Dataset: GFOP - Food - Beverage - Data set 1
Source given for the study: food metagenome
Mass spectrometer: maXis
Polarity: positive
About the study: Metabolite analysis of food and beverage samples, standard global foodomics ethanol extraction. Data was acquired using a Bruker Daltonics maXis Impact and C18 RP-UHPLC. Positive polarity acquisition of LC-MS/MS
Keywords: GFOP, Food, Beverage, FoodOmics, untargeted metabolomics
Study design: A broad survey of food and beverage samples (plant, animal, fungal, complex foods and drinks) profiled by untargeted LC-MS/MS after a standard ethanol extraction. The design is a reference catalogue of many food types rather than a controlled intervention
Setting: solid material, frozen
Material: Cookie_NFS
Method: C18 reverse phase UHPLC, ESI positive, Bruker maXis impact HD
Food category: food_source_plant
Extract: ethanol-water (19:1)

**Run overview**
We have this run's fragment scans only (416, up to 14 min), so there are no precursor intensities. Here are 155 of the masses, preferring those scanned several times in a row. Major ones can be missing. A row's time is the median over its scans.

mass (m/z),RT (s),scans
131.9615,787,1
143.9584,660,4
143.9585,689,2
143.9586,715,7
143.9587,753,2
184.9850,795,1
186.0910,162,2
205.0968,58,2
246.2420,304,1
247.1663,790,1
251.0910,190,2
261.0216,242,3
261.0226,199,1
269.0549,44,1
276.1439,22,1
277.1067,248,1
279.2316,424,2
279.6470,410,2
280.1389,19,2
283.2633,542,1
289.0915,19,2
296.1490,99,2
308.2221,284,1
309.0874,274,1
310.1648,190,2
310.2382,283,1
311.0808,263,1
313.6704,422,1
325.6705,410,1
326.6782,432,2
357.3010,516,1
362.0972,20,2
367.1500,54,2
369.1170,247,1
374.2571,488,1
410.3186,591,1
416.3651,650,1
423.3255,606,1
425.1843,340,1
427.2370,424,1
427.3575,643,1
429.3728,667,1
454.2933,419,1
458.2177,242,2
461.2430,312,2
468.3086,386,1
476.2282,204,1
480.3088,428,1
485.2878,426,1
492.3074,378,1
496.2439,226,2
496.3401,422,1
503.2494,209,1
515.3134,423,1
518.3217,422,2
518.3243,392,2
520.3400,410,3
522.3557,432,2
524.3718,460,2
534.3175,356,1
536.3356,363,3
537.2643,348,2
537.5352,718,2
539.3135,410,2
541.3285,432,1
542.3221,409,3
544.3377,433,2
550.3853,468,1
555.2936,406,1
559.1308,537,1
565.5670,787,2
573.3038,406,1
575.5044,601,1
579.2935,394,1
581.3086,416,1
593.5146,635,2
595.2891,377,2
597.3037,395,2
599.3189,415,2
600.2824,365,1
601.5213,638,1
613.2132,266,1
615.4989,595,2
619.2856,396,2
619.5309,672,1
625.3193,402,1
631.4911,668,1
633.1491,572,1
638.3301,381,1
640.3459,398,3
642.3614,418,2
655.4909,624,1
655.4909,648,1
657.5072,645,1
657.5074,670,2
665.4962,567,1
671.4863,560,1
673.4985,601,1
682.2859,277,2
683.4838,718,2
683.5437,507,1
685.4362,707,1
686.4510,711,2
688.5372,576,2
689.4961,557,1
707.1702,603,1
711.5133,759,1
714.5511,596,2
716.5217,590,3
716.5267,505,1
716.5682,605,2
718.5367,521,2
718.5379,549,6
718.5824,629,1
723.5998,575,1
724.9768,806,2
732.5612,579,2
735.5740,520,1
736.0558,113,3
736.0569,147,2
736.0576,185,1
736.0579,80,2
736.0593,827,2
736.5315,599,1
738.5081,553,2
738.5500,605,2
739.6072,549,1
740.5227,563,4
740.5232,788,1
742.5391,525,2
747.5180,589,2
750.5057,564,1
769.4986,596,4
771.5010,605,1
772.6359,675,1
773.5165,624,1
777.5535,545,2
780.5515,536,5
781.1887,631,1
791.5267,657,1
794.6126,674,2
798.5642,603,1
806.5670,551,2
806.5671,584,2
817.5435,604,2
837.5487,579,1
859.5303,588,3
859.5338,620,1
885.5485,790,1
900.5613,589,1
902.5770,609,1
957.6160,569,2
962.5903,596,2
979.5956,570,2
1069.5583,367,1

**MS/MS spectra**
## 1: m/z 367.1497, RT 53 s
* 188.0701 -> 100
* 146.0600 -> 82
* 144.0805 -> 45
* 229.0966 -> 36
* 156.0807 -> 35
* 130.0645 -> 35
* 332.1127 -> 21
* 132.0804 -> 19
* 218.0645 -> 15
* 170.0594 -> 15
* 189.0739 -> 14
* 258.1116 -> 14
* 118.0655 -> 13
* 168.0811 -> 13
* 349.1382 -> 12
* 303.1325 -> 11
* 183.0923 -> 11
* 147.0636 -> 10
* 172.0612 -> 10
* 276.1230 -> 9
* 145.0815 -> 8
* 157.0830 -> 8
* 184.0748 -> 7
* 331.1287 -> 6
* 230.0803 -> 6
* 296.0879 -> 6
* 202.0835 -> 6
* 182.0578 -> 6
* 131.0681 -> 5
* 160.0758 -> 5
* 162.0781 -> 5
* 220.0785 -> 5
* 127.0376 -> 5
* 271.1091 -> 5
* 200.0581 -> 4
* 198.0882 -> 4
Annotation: Level 3: C17H22N2O7 | [M+H]+ | 1-beta-D-Glucopyranosyl-L-tryptophan or isomer | C1(O)C(O)C(CO)OC(n2cc(CC(N)C(=O)O)c3ccccc32)C1O.
Peak assignments:
  118.0655 C8H8N+
  130.0645 C9H8N+
  132.0804 C9H10N+
  144.0805 C10H10N+
  146.0600 C9H8NO+
  156.0807 C11H10N+
  160.0758 C10H10NO+
  168.0811 C12H10N+
  170.0594 C11H8NO+
  172.0612 C7H10NO4+
  183.0923 C12H11N2+
  184.0748 C12H10NO+
  188.0701 C11H10NO2+
  229.0966 C13H13N2O2+
  230.0803 C13H12NO3+
  258.1116 C15H16NO3+
  276.1230 C15H18NO4+
  303.1325 C13H21NO7+•
  332.1127 C17H18NO6+

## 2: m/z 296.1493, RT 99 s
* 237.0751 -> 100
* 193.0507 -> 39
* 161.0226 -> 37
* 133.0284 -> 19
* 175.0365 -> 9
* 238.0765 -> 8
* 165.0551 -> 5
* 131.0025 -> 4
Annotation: Tentatively COc1cc(C=CC(=O)OCC[N+](C)(C)C)cc(O)c1O (C15H22NO5, [M]+). (p = 0.68).
Peak assignments:
  133.0284 C8H5O2+
  161.0226 C9H5O3+
  165.0551 C9H9O3+
  237.0751 C12H13O5+
Candidates for C15H22NO5 [M]+, with the chance of each:
  COc1cc(C=CC(=O)OCC[N+](C)(C)C)cc(O)c1O, p=0.68
  not listed, p=0.32

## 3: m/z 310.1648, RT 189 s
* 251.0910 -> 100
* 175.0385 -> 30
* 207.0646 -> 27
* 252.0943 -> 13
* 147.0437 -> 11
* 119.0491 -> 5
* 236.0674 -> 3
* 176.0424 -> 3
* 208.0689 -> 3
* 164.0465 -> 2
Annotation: C16H24NO5, seen as [M]+. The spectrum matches Sinapine, COc1cc(C=CC(=O)OCC[N+](C)(C)C)cc(OC)c1O (MSI level 2). No standard was run, so an isomer is possible.
Peak assignments:
  119.0491 C8H7O+
  147.0437 C9H7O2+ coumaroyl acylium
  207.0646 C11H11O4+ (*C(=O)C=Cc1cc(OC)c(O)c(OC)c1)
  251.0910 C13H15O5+ (*CCOC(=O)C=Cc1cc(OC)c(O)c(OC)c1)

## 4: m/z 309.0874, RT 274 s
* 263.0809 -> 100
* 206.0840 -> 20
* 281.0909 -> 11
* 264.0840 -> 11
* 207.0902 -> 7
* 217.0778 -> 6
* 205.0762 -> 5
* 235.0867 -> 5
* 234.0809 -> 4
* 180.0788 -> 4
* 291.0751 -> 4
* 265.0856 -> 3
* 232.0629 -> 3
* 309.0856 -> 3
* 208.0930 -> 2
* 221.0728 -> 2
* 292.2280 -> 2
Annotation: Likely Flazin, O=C(O)c1cc2c([nH]c3ccccc32)c(-c2ccc(CO)o2)n1 (C17H12N2O4, [M+H]+). (p = 0.81).
Peak assignments:
  205.0762 C14H9N2+
  206.0840 C14H10N2+•
  235.0867 C15H11N2O+
  263.0809 C16H11N2O2+
  281.0909 C16H13N2O3+
  309.0856 C17H13N2O4+ (precursor)
Candidates for C17H12N2O4 [M+H]+, with the chance of each:
  Flazin, O=C(O)c1cc2c([nH]c3ccccc32)c(-c2ccc(CO)o2)n1, p=0.81
  not listed, p=0.19

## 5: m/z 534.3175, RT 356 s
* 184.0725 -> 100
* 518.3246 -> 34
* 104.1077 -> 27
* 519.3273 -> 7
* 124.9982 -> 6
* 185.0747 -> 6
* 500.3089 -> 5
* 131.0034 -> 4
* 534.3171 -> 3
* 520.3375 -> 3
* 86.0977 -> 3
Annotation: A weak lead: PC 18:2, C26H48NO8P, [M+H]+. (p = 0.63).
Peak assignments:
  104.1077 C5H14NO+
  184.0725 C5H15NO4P+
  534.3171 C26H49NO8P+ (precursor)

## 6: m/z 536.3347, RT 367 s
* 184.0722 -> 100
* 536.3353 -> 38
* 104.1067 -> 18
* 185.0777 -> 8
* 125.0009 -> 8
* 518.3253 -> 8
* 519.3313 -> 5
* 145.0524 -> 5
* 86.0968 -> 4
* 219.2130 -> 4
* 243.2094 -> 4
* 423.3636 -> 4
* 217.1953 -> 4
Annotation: A weak lead: LPC 18:2;O, C26H50NO8P, [M+H]+. (p = 0.92).
Peak assignments:
  86.0968 C5H12N+
  104.1067 C5H14NO+
  518.3253 C26H49NO7P+
  536.3353 C26H51NO8P+ (precursor)

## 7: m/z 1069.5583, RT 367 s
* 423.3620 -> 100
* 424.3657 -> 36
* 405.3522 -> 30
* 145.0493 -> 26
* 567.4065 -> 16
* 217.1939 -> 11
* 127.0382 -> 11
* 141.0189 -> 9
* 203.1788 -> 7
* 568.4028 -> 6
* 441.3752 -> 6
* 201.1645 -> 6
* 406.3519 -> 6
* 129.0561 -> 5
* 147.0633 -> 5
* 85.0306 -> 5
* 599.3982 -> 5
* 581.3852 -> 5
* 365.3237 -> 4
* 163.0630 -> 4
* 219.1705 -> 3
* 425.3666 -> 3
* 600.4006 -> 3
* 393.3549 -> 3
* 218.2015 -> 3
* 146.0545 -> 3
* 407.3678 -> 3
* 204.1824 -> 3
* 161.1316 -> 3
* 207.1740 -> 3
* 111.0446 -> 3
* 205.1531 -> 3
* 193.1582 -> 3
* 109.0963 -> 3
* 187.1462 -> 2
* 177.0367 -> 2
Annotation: [M+H]+ of C54H84O21; probably Soyasaponin bg, CC1=C(O)C(=O)CC(OC2CC(C)(C)CC3C4=CCC5C6(C)CCC(OC7OC(C(=O)O)C(O)C(O)C7OC7OC(CO)C(O)C(O)C7OC7OC(C)C(O)C(O)C7O)C(C)(CO)C6CCC5(C)C4(C)CCC23C)O1 or a near isomer. (p = 0.71).
Peak assignments:
  127.0382 C6H7O3+
  141.0189 C6H5O4+
  145.0493 C6H9O4+
  201.1645 C15H21+
  203.1788 C15H23+
  405.3522 C30H45+
  423.3620 C30H47O+
  599.3982 C29H59O12+

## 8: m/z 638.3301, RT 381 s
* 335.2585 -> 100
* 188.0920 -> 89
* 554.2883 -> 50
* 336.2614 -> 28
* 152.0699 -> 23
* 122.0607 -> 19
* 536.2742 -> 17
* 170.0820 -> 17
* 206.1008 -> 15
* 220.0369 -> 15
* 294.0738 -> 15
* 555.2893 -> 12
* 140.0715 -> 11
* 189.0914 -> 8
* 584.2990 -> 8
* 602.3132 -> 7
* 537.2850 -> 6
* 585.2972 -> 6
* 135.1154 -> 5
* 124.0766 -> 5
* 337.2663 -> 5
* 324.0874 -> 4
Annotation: [M+H]+ of C29H52NO12P; a weak lead is Hexosyl LPE 18:3, CCC=CCC=CCC=CCCCCCCCC(=O)OC(CO)COP(=O)(O)OCCNC1OC(CO)C(O)C(O)C1O or something close to it. (p = 0.57).
Peak assignments:
  122.0607 C7H8NO+
  124.0766 C7H10NO+
  140.0715 C7H10NO2+
  152.0699 C8H10NO2+
  170.0820 C8H12NO3+
  188.0920 C8H14NO4+
  189.0914 C12H13O2+
  220.0369 C7H11NO5P+
  294.0738 C10H17NO7P+
  324.0874 C18H14NO5+
  335.2585 C21H35O3+
  536.2742 C25H45O10P+•
  554.2883 C28H45NO8P+
  584.2990 C29H47NO9P+
Candidates for C29H52NO12P [M+H]+, with the chance of each:
  Hexosyl LPE 18:3, CCC=CCC=CCC=CCCCCCCCC(=O)OC(CO)COP(=O)(O)OCCNC1OC(CO)C(O)C(O)C1O, p=0.19
  CCC=CCC=CCC=CCCCCCCCC(=O)OCC(O)COP(=O)(O)OCCNCC1(O)OCC(O)C(O)C1O (in silico), p=0.07
  CCC=CCC=CCC=CCCCCCCCC(=O)OC(CO)COP(=O)(O)OCCNCC1(O)OCC(O)C(O)C1O (in silico), p=0.04
  not listed, p=0.70

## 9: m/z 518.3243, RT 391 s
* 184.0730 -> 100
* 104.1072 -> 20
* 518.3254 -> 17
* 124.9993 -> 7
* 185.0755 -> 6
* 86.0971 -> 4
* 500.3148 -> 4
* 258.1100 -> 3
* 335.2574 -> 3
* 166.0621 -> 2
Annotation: Fragments are those of a lysophosphatidylcholine. Mass fits LPC 18:3, C26H48NO7P, as [M+H]+.
Peak assignments:
  104.1072 C5H14NO+
  124.9993 C2H6O4P+
  184.0730 C5H15NO4P+
  518.3254 C26H49NO7P+ (precursor)

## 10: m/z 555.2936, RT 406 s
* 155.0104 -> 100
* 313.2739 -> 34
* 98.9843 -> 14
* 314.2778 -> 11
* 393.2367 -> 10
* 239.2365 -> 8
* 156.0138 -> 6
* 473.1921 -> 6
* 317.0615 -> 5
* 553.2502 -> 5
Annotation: Probably LPI 16:0, C25H49O12P, as [M+H-H2O]+. (p = 0.74).
Peak assignments:
  98.9843 H4O4P+
  155.0104 C3H8O5P+
  239.2365 C16H31O+
  313.2739 C19H37O3+

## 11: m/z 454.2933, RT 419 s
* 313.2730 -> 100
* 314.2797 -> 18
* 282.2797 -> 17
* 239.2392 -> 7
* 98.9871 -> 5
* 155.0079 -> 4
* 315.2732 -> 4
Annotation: Level 3: LPE 16:0 | C21H44NO7P | [M+H]+.
Peak assignments:
  282.2797 C18H36NO+
  313.2730 C19H37O3+

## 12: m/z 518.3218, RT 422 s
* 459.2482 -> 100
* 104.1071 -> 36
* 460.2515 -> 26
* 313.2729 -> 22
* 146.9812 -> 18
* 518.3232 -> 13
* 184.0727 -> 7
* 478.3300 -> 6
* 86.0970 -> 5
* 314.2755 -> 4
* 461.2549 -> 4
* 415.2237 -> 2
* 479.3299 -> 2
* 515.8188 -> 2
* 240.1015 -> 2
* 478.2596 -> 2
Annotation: Tentative: LPC 16:0 (C24H50NO7P, [M+Na]+).
Peak assignments:
  86.0970 C5H12N+
  104.1071 C5H14NO+
  146.9812 C2H5NaO4P+
  313.2729 C19H37O3+
  415.2237 C19H37NaO6P+
  459.2482 C21H41NaO7P+

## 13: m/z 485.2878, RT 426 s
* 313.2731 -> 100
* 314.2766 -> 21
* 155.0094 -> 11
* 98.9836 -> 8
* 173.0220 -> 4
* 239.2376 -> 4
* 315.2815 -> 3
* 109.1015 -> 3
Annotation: LPG 16:0, C22H45O9P, [M+H]+ (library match). Branching and the place of the chain on the backbone are not determined.
Peak assignments:
  109.1015 C8H13+
  239.2376 C16H31O+
  313.2731 C19H37O3+

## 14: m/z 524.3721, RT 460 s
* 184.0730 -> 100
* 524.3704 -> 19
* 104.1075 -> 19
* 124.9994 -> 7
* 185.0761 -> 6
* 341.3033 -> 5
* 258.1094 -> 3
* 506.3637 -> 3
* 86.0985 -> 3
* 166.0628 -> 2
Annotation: [M+H]+ of LPC 18:0, C26H54NO7P (rule-based lipid annotation).
Peak assignments:
  104.1075 C5H14NO+
  124.9994 C2H6O4P+
  184.0730 C5H15NO4P+
  524.3704 C26H55NO7P+ (precursor)

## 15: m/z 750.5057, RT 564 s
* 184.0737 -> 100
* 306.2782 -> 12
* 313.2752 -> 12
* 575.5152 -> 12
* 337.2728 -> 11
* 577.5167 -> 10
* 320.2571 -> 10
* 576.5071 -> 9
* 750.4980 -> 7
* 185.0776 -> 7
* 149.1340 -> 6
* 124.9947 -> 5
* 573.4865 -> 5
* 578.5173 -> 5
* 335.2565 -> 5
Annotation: Lipid: PC 34:6 (C42H72NO8P, [M+H]+).
Peak assignments:
  184.0737 C5H15NO4P+
  306.2782 C20H36NO+
  313.2752 C19H37O3+
  320.2571 C20H34NO2+
  337.2728 C21H37O3+
  573.4865 C37H65O4+
  577.5167 C37H69O4+

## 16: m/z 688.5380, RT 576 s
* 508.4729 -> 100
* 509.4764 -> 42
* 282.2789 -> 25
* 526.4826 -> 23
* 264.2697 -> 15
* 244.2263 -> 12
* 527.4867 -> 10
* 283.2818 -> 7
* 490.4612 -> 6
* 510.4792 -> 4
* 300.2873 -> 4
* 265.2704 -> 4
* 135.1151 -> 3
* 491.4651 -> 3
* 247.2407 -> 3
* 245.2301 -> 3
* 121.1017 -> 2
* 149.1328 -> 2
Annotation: A weak lead: HexCer 32:1;O3, C38H73NO9, [M+H]+. (p = 0.55).
Peak assignments:
  244.2263 C14H30NO2+
  264.2697 C18H34N+
  282.2789 C18H36NO+
  490.4612 C32H60NO2+
  508.4729 C32H62NO3+
  526.4826 C32H64NO4+

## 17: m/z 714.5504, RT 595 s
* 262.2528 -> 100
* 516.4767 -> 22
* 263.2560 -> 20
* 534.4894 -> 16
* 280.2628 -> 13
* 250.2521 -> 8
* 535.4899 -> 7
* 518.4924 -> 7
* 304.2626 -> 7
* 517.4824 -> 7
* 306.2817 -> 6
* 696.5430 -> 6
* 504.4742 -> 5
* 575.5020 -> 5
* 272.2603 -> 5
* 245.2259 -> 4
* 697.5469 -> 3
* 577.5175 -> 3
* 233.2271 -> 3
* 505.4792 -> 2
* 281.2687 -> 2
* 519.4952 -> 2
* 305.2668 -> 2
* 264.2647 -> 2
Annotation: A weak lead: HexCer 34:2;O3, C40H75NO9, [M+H]+. (p = 0.52).
Peak assignments:
  245.2259 C18H29+
  250.2521 C17H32N+
  262.2528 C18H32N+
  280.2628 C18H34NO+
  304.2626 C20H34NO+
  516.4767 C34H62NO2+
  518.4924 C34H64NO2+
  534.4894 C34H64NO3+
  575.5020 C37H67O4+
  696.5430 C40H74NO8+

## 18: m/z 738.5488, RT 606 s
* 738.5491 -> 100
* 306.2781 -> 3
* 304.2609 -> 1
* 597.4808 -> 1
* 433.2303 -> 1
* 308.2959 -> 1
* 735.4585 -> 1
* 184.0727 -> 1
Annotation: [M+Na]+ of HexCer 34:1;O3, C40H77NO9. Another ion of the same compound would help confirm this. (p = 0.92).
Peak assignments:
  304.2609 C18H35NNaO+
  308.2959 C20H38NO+
  738.5491 C40H77NNaO9+ (precursor)

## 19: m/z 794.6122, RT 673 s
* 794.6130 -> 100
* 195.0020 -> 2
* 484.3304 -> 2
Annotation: A weak lead: HexCer 38:1;O3, C44H85NO9, [M+Na]+. Another ion of the same compound would help confirm this. (p = 0.92)

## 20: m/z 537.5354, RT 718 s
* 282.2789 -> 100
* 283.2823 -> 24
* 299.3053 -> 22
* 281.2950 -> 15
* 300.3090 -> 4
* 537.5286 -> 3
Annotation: [M+H]+ of C34H68N2O2; a weak lead is N-[2-(hexadecanoylamino)ethyl]hexadecanamide, CCCCCCCCCCCCCCCC(=O)NCCNC(=O)CCCCCCCCCCCCCCC or something close to it. (p = 0.68).
Peak assignments:
  281.2950 C18H37N2+
  282.2789 C18H36NO+
  299.3053 C18H39N2O+

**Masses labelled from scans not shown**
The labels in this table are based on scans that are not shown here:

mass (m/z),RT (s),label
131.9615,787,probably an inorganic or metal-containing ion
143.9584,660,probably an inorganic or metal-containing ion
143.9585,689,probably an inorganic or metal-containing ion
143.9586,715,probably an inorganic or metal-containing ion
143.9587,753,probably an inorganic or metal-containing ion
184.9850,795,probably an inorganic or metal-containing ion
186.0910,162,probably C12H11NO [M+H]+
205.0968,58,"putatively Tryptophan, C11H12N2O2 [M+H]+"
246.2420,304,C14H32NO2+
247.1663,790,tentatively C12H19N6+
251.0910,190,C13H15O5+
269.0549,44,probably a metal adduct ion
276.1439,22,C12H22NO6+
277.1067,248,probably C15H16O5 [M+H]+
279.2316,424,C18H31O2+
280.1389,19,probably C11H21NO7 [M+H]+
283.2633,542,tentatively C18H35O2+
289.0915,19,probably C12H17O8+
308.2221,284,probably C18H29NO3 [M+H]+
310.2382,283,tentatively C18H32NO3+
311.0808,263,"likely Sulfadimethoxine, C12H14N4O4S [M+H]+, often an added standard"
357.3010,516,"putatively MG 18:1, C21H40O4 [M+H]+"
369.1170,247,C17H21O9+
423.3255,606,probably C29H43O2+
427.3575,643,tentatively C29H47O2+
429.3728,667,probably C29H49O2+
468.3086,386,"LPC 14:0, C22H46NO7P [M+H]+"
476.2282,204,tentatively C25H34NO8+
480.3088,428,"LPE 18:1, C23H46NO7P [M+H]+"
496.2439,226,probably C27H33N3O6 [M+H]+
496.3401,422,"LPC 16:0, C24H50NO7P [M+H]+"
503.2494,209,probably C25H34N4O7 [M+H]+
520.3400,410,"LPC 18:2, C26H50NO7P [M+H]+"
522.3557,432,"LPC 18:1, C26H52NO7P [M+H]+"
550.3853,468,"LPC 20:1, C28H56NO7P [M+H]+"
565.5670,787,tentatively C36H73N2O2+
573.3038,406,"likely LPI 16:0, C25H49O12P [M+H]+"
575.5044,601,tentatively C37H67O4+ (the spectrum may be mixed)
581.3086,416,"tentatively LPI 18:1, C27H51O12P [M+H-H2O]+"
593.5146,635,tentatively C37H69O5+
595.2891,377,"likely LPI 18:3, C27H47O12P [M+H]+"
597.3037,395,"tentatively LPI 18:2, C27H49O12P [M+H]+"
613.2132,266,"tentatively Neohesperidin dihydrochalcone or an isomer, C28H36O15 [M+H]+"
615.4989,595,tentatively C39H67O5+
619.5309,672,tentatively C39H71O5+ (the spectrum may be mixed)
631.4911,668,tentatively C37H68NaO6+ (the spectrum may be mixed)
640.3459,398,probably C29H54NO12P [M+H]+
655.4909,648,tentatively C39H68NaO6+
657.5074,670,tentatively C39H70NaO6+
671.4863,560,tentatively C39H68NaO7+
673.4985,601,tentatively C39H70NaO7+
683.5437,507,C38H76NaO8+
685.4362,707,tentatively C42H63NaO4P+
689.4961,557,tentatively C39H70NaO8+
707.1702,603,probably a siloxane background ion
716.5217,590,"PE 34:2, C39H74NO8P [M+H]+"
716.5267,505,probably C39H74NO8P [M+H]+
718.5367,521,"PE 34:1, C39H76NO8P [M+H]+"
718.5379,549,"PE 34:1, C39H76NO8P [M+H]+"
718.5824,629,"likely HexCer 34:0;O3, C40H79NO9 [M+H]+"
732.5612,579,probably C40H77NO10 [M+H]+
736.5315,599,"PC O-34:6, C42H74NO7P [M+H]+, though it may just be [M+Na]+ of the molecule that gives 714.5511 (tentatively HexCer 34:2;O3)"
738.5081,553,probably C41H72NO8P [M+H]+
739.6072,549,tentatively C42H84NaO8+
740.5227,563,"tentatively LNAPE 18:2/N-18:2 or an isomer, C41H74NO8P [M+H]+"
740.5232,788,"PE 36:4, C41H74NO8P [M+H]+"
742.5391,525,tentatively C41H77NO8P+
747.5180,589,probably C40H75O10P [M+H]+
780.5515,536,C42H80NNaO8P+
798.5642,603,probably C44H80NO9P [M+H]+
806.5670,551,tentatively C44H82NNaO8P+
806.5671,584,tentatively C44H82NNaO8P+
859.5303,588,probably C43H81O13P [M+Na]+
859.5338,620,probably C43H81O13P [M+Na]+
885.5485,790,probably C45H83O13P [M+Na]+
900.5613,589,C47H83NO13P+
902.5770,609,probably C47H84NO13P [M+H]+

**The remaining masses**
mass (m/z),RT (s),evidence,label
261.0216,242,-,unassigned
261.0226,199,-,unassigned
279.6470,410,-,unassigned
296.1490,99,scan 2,"tentatively COc1cc(C=CC(=O)OCC[N+](C)(C)C)cc(O)c1O, C15H22NO5 [M]+"
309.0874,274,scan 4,"likely Flazin, C17H12N2O4 [M+H]+"
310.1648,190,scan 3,"putatively Sinapine, C16H24NO5 [M]+"
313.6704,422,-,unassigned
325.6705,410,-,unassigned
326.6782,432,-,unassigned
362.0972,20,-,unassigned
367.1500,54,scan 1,"tentatively 1-beta-D-Glucopyranosyl-L-tryptophan or an isomer, C17H22N2O7 [M+H]+"
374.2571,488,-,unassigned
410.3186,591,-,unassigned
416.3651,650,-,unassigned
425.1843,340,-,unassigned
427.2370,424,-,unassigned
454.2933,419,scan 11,"LPE 16:0, C21H44NO7P [M+H]+"
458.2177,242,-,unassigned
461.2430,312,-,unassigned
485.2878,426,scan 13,"putatively LPG 16:0, C22H45O9P [M+H]+"
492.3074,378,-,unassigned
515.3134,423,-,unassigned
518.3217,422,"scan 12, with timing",probably [M+Na]+ of the molecule that gives 496.3401 (LPC 16:0)
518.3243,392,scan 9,"LPC 18:3, C26H48NO7P [M+H]+"
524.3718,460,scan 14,"LPC 18:0, C26H54NO7P [M+H]+"
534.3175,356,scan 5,"tentatively PC 18:2, C26H48NO8P [M+H]+"
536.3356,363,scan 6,"tentatively LPC 18:2;O, C26H50NO8P [M+H]+"
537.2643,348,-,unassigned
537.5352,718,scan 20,"tentatively N-[2-(hexadecanoylamino)ethyl]hexadecanamide or an isomer, C34H68N2O2 [M+H]+, usually a lab contaminant"
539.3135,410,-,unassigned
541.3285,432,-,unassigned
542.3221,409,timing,probably [M+Na]+ of the molecule that gives 520.3400 (LPC 18:2)
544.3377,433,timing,probably [M+Na]+ of the molecule that gives 522.3557 (LPC 18:1)
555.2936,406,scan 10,"likely LPI 16:0, C25H49O12P [M+H-H2O]+"
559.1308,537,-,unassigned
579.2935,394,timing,probably [M+H-H2O]+ of the molecule that gives 597.3037 (tentatively LPI 18:2)
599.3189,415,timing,probably [M+H]+ of the molecule that gives 581.3086 (tentatively LPI 18:1)
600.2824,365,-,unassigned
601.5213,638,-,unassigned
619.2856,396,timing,probably [M+Na]+ of the molecule that gives 597.3037 (tentatively LPI 18:2)
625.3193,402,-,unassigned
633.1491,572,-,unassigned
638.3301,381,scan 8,"tentatively Hexosyl LPE 18:3 or an isomer, C29H52NO12P [M+H]+"
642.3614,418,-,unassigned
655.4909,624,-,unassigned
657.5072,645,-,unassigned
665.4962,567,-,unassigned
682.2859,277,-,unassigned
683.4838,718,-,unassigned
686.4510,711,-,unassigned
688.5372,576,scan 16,"tentatively HexCer 32:1;O3, C38H73NO9 [M+H]+"
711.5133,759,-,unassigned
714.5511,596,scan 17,"tentatively HexCer 34:2;O3, C40H75NO9 [M+H]+"
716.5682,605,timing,probably [M+H]+ of the molecule that gives 738.5500 (likely HexCer 34:1;O3)
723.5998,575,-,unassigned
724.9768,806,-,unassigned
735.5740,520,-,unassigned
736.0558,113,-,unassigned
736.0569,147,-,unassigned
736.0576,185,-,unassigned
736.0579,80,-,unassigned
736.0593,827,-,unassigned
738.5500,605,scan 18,"likely HexCer 34:1;O3, C40H77NO9 [M+Na]+"
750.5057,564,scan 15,"PC 34:6, C42H72NO8P [M+H]+"
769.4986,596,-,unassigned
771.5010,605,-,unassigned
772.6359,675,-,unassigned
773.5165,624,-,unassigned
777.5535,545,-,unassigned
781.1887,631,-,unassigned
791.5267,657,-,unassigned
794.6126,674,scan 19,"tentatively HexCer 38:1;O3, C44H85NO9 [M+Na]+"
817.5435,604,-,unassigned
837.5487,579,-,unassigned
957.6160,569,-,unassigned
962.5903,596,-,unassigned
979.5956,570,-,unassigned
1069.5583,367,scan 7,"likely Soyasaponin bg or an isomer, C54H84O21 [M+H]+"

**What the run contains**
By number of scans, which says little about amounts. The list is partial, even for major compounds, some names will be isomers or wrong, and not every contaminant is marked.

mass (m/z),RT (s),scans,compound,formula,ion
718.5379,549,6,PE 34:1,C39H76NO8P,[M+H]+
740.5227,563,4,tentatively LNAPE 18:2/N-18:2 or an isomer,C41H74NO8P,[M+H]+
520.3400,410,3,LPC 18:2,C26H50NO7P,[M+H]+
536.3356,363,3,tentatively LPC 18:2;O,C26H50NO8P,[M+H]+
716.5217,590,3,PE 34:2,C39H74NO8P,[M+H]+
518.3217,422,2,LPC 16:0,C24H50NO7P,probably [M+Na]+
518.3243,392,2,LPC 18:3,C26H48NO7P,[M+H]+
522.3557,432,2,LPC 18:1,C26H52NO7P,[M+H]+
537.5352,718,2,"tentatively N-[2-(hexadecanoylamino)ethyl]hexadecanamide or an isomer, usually a lab contaminant",C34H68N2O2,[M+H]+
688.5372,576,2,tentatively HexCer 32:1;O3,C38H73NO9,[M+H]+
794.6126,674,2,tentatively HexCer 38:1;O3,C44H85NO9,[M+Na]+
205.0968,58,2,putatively Tryptophan,C11H12N2O2,[M+H]+
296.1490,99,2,tentatively COc1cc(C=CC(=O)OCC[N+](C)(C)C)cc(O)c1O,C15H22NO5,[M]+
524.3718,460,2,LPC 18:0,C26H54NO7P,[M+H]+
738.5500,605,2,likely HexCer 34:1;O3,C40H77NO9,[M+Na]+
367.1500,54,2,tentatively 1-beta-D-Glucopyranosyl-L-tryptophan or an isomer,C17H22N2O7,[M+H]+
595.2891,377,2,likely LPI 18:3,C27H47O12P,[M+H]+
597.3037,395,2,tentatively LPI 18:2,C27H49O12P,[M+H]+
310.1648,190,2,putatively Sinapine,C16H24NO5,[M]+
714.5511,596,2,tentatively HexCer 34:2;O3,C40H75NO9,[M+H]+
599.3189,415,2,tentatively LPI 18:1,C27H51O12P,probably [M+H]+
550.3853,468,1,LPC 20:1,C28H56NO7P,[M+H]+
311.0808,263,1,"likely Sulfadimethoxine, often an added standard",C12H14N4O4S,[M+H]+
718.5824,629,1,likely HexCer 34:0;O3,C40H79NO9,[M+H]+
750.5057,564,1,PC 34:6,C42H72NO8P,[M+H]+
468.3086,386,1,LPC 14:0,C22H46NO7P,[M+H]+
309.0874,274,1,likely Flazin,C17H12N2O4,[M+H]+
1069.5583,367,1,likely Soyasaponin bg or an isomer,C54H84O21,[M+H]+
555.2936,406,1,likely LPI 16:0,C25H49O12P,[M+H-H2O]+
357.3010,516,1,putatively MG 18:1,C21H40O4,[M+H]+
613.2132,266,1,tentatively Neohesperidin dihydrochalcone or an isomer,C28H36O15,[M+H]+
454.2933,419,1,LPE 16:0,C21H44NO7P,[M+H]+
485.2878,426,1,putatively LPG 16:0,C22H45O9P,[M+H]+
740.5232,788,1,PE 36:4,C41H74NO8P,[M+H]+
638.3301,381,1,tentatively Hexosyl LPE 18:3 or an isomer,C29H52NO12P,[M+H]+
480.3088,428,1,LPE 18:1,C23H46NO7P,[M+H]+
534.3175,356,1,tentatively PC 18:2,C26H48NO8P,[M+H]+